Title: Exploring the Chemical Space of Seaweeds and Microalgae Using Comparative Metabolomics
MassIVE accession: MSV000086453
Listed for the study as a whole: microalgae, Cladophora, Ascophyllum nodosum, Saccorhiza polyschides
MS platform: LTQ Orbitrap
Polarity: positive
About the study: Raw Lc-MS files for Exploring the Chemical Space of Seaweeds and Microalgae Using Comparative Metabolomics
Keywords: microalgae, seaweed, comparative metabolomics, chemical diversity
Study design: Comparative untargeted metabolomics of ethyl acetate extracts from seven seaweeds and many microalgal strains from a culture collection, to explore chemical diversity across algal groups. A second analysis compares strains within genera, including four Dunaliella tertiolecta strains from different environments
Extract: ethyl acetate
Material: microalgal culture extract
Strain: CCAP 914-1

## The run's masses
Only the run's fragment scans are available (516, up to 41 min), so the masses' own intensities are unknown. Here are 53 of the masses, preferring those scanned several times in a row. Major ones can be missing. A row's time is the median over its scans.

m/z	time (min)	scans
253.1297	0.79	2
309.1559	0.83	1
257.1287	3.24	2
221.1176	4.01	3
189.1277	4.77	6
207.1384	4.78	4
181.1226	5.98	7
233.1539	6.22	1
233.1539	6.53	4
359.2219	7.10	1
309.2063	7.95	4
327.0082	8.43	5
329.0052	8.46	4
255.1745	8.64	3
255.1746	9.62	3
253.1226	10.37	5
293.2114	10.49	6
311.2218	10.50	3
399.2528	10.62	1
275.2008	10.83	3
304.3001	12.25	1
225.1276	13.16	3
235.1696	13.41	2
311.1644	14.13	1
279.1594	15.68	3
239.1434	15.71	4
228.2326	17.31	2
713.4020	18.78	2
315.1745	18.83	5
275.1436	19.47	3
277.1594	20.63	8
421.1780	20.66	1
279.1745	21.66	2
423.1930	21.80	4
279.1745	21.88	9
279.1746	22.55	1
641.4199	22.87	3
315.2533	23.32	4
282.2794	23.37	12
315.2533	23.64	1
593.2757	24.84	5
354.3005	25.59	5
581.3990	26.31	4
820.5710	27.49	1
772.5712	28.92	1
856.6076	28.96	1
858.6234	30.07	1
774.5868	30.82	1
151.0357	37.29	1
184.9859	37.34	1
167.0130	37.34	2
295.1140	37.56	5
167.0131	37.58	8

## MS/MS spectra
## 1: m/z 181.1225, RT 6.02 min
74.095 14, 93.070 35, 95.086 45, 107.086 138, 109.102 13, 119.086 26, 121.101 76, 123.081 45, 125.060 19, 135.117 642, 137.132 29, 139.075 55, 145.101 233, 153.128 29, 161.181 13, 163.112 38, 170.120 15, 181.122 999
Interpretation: Putatively Dihydroactinidiolide (C11H16O2, [M+H]+): CC1(C)CCCC2(C)OC(=O)C=C12. Class: Organoheterocyclic compounds / Benzofurans.
Assigned peaks:
- 93.070 C7H9+ (loss of C4H8O2)
- 95.086 C7H11+ (loss of C4H6O2)
- 107.086 C8H11+ (loss of C3H6O2)
- 109.102 C8H13+ (loss of C3H4O2)
- 119.086 C9H11+ (loss of C2H6O2)
- 121.101 C9H13+ (loss of C2H4O2)
- 123.081 C8H11O+ (loss of C3H6O)
- 125.060 C7H9O2+ (loss of C4H8)
- 135.117 C10H15+ (loss of CH2O2)
- 137.132 C10H17+ (loss of CO2)
- 139.075 C8H11O2+ (loss of C3H6)
- 145.101 C11H13+ (loss of 2 H2O)
- 153.128 C10H17O+ (loss of CO)
- 163.112 C11H15O+ (loss of H2O)
- 181.122 C11H17O2+ precursor

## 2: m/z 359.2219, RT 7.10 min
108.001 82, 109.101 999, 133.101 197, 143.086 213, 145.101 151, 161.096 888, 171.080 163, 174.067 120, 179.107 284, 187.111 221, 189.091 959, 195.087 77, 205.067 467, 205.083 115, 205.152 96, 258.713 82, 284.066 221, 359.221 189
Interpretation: Likely formula C22H30O4 ([M+H]+, ion C22H31O4+). (p = 0.72).
Assigned peaks:
- 109.101 C8H13+
- 133.101 C10H13+
- 143.086 C11H11+
- 145.101 C11H13+
- 161.096 C11H13O+
- 171.080 C12H11O+
- 174.067 C11H10O2+•
- 179.107 C11H15O2+
- 187.111 C13H15O+
- 189.091 C12H13O2+
- 359.221 C22H31O4+ precursor

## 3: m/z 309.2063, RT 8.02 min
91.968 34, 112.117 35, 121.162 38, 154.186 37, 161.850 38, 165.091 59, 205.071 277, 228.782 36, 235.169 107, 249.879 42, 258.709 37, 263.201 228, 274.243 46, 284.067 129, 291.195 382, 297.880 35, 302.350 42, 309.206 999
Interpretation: Likely formula C18H28O4 ([M+H]+, ion C18H29O4+). (p = 0.87).
Assigned peaks:
- 165.091 C10H13O2+
- 235.169 C15H23O2+ (loss of C3H6O2)
- 263.201 C17H27O2+ (loss of CH2O2)
- 291.195 C18H27O3+ (loss of H2O)
- 309.206 C18H29O4+ precursor

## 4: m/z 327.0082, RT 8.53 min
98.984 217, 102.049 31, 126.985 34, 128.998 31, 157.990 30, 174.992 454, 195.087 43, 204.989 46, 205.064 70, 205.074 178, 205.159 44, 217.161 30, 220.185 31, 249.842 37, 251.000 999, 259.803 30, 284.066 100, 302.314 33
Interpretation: Likely formula C9H18Cl3O4P ([M+H]+, ion C9H19Cl3O4P+). A better scan would help confirm this. (p = 0.90).
Possible structures for C9H18Cl3O4P [M+H]+ (probability):
- Tris(1-chloro-2-propyl)phosphate, CC(CCl)OP(=O)(OC(C)CCl)OC(C)CCl (0.32)
- Tris(2-chloropropyl) phosphate, CC(Cl)COP(=O)(OCC(C)Cl)OCC(C)Cl (0.04)
- 1-chloropropan-2-yl bis(3-chloropropyl) phosphate, CC(CCl)OP(=O)(OCCCCl)OCCCCl (0.03)
- none of these (0.61)

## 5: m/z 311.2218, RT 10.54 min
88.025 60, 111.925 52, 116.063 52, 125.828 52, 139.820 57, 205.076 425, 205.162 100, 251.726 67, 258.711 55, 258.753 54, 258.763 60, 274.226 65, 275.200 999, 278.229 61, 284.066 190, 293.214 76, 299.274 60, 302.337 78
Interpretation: Likely formula C18H30O4 ([M+H]+, ion C18H31O4+). (p = 0.72).
Assigned peaks:
- 275.200 C18H27O2+ (loss of 2 H2O)

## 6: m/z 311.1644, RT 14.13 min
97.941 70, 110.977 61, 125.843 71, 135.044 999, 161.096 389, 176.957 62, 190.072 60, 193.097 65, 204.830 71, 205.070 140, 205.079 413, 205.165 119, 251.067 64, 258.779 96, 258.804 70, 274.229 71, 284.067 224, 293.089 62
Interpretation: Tentatively Avobenzone, COc1ccc(C(=O)CC(=O)c2ccc(C(C)(C)C)cc2)cc1 (C20H22O3, [M+H]+). (p = 0.58). Likely class: Linear 1,3-diarylpropanoids.
Assigned peaks:
- 135.044 C8H7O2+
- 161.096 C11H13O+
Possible structures for C20H22O3 [M+H]+ (probability):
- Avobenzone, COc1ccc(C(=O)CC(=O)c2ccc(C(C)(C)C)cc2)cc1 (0.58)
- none of these (0.42)

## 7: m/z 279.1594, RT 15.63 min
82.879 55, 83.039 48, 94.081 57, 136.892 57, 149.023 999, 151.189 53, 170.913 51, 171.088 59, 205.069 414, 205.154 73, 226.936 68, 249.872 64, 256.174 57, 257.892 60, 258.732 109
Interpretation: Likely formula C16H22O4 ([M+H]+, ion C16H23O4+). (p = 0.80). Likely class: Benzene and substituted derivatives. A better scan would help confirm this.
Assigned peaks:
- 149.023 C8H5O3+

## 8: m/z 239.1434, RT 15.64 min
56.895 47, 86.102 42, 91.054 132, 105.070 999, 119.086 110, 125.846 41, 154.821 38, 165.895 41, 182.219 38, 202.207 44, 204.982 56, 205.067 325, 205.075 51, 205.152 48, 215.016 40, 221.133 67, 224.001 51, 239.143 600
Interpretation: Likely formula C17H18O ([M+H]+, ion C17H19O+). A better scan would help confirm this. (p = 0.90).
Assigned peaks:
- 91.054 C7H7+
- 105.070 C8H9+
- 119.086 C9H11+
- 221.133 C17H17+ (loss of H2O)
- 239.143 C17H19O+ precursor

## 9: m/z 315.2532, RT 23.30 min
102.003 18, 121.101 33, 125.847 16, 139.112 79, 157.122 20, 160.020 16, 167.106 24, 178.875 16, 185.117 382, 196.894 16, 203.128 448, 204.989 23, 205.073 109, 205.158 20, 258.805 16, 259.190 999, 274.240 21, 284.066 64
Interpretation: [M+H]+ of C18H34O4. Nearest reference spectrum Dibutyl sebacate, CCCCOC(=O)CCCCCCCCC(=O)OCCCC; the fit is partial, so an isomer is as likely.
Assigned peaks:
- 121.101 C9H13+
- 139.112 C9H15O+
- 157.122 C9H17O2+
- 167.106 C10H15O2+
- 185.117 C10H17O3+
- 203.128 C10H19O4+
- 259.190 C14H27O4+ (loss of C4H8)

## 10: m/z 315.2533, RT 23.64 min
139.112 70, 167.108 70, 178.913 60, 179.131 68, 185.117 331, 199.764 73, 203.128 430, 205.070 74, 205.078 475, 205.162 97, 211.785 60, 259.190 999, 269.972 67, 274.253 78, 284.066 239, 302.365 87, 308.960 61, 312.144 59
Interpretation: Tentatively Dibutyl sebacate, CCCCOC(=O)CCCCCCCCC(=O)OCCCC or a related isomer (C18H34O4, [M+H]+). A better scan would help confirm this. (p = 0.55).
Assigned peaks:
- 139.112 C9H15O+
- 185.117 C10H17O3+
- 203.128 C10H19O4+
- 259.190 C14H27O4+ (loss of C4H8)
Possible structures for C18H34O4 [M+H]+ (probability):
- Dibutyl sebacate, CCCCOC(=O)CCCCCCCCC(=O)OCCCC (0.35)
- 10-octoxy-10-oxodecanoic acid, CCCCCCCCOC(=O)CCCCCCCCC(=O)O (0.03)
- none of these (0.62)

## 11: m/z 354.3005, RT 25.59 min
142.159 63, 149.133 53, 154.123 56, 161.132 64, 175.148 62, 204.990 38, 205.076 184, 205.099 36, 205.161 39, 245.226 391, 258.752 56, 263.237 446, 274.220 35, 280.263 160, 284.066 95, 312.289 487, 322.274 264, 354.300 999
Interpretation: Likely formula C21H39NO3 ([M+H]+, ion C21H40NO3+). (p = 0.92). Likely class: Fatty Acyls.
Assigned peaks:
- 142.159 C9H20N+
- 149.133 C11H17+
- 154.123 C9H16NO+
- 161.132 C12H17+
- 175.148 C13H19+
- 245.226 C18H29+
- 263.237 C18H31O+ (loss of C3H9NO2)
- 280.263 C18H34NO+ (loss of C3H6O2)
- 312.289 C19H38NO2+ (loss of C2H2O)
- 322.274 C20H36NO2+ (loss of CH4O)
- 354.300 C21H40NO3+ precursor

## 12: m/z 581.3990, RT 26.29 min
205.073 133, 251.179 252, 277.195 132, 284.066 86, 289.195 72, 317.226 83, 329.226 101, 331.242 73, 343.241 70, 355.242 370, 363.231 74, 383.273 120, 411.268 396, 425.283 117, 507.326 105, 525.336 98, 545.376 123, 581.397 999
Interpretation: Likely formula C40H52O3 ([M+H]+, ion C40H53O3+). (p = 0.82). Likely class: Prenol lipids.
Assigned peaks:
- 251.179 C19H23+
- 277.195 C21H25+
- 289.195 C22H25+
- 317.226 C24H29+
- 329.226 C25H29+
- 331.242 C25H31+
- 355.242 C27H31+
- 363.231 C25H31O2+
- 383.273 C29H35+
- 411.268 C30H35O+
- 425.283 C31H37O+
- 507.326 C36H43O2+ (loss of C4H10O)
- 525.336 C36H45O3+ (loss of C4H8)
- 545.376 C40H49O+ (loss of 2 H2O)
- 581.397 C40H53O3+ precursor

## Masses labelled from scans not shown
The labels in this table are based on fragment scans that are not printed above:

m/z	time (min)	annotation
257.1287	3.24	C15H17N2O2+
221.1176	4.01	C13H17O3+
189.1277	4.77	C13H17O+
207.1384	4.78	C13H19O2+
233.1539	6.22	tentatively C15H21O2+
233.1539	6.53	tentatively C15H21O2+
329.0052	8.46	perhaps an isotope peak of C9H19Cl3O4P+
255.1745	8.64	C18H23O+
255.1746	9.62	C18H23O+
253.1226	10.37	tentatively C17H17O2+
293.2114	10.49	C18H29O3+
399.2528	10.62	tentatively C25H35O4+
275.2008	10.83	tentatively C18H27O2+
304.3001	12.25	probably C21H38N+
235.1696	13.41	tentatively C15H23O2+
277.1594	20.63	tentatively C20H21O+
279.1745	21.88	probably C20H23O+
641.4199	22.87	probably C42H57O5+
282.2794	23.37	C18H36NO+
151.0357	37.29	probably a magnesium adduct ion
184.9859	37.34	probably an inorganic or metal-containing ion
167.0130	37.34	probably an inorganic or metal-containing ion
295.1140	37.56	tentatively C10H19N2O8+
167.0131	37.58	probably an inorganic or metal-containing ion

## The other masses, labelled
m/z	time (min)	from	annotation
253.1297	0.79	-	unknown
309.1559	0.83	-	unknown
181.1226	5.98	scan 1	putatively Dihydroactinidiolide, C11H16O2 [M+H]+
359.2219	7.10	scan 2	probably C22H30O4 [M+H]+
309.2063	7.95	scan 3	probably C18H28O4 [M+H]+
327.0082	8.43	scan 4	probably C9H18Cl3O4P [M+H]+
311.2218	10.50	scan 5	probably C18H30O4 [M+H]+
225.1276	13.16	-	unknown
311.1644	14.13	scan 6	tentatively Avobenzone, C20H22O3 [M+H]+
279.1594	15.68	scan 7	probably C16H22O4 [M+H]+
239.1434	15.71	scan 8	probably C17H18O [M+H]+
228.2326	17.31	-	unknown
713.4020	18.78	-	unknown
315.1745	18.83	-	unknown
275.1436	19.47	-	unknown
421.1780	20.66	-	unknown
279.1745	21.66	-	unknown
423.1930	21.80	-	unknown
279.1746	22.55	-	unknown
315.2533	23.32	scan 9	tentatively Dibutyl sebacate or an isomer, C18H34O4 [M+H]+, usually a lab contaminant
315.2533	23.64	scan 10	tentatively Dibutyl sebacate or an isomer, C18H34O4 [M+H]+, usually a lab contaminant
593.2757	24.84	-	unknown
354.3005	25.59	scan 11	probably C21H39NO3 [M+H]+
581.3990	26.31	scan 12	probably C40H52O3 [M+H]+
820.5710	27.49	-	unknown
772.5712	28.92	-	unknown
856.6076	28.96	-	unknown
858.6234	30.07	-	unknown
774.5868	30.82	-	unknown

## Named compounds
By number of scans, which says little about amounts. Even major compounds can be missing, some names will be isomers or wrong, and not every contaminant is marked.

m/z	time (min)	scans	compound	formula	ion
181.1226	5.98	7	putatively Dihydroactinidiolide	C11H16O2	[M+H]+
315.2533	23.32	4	tentatively Dibutyl sebacate or an isomer, usually a lab contaminant	C18H34O4	[M+H]+
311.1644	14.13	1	tentatively Avobenzone	C20H22O3	[M+H]+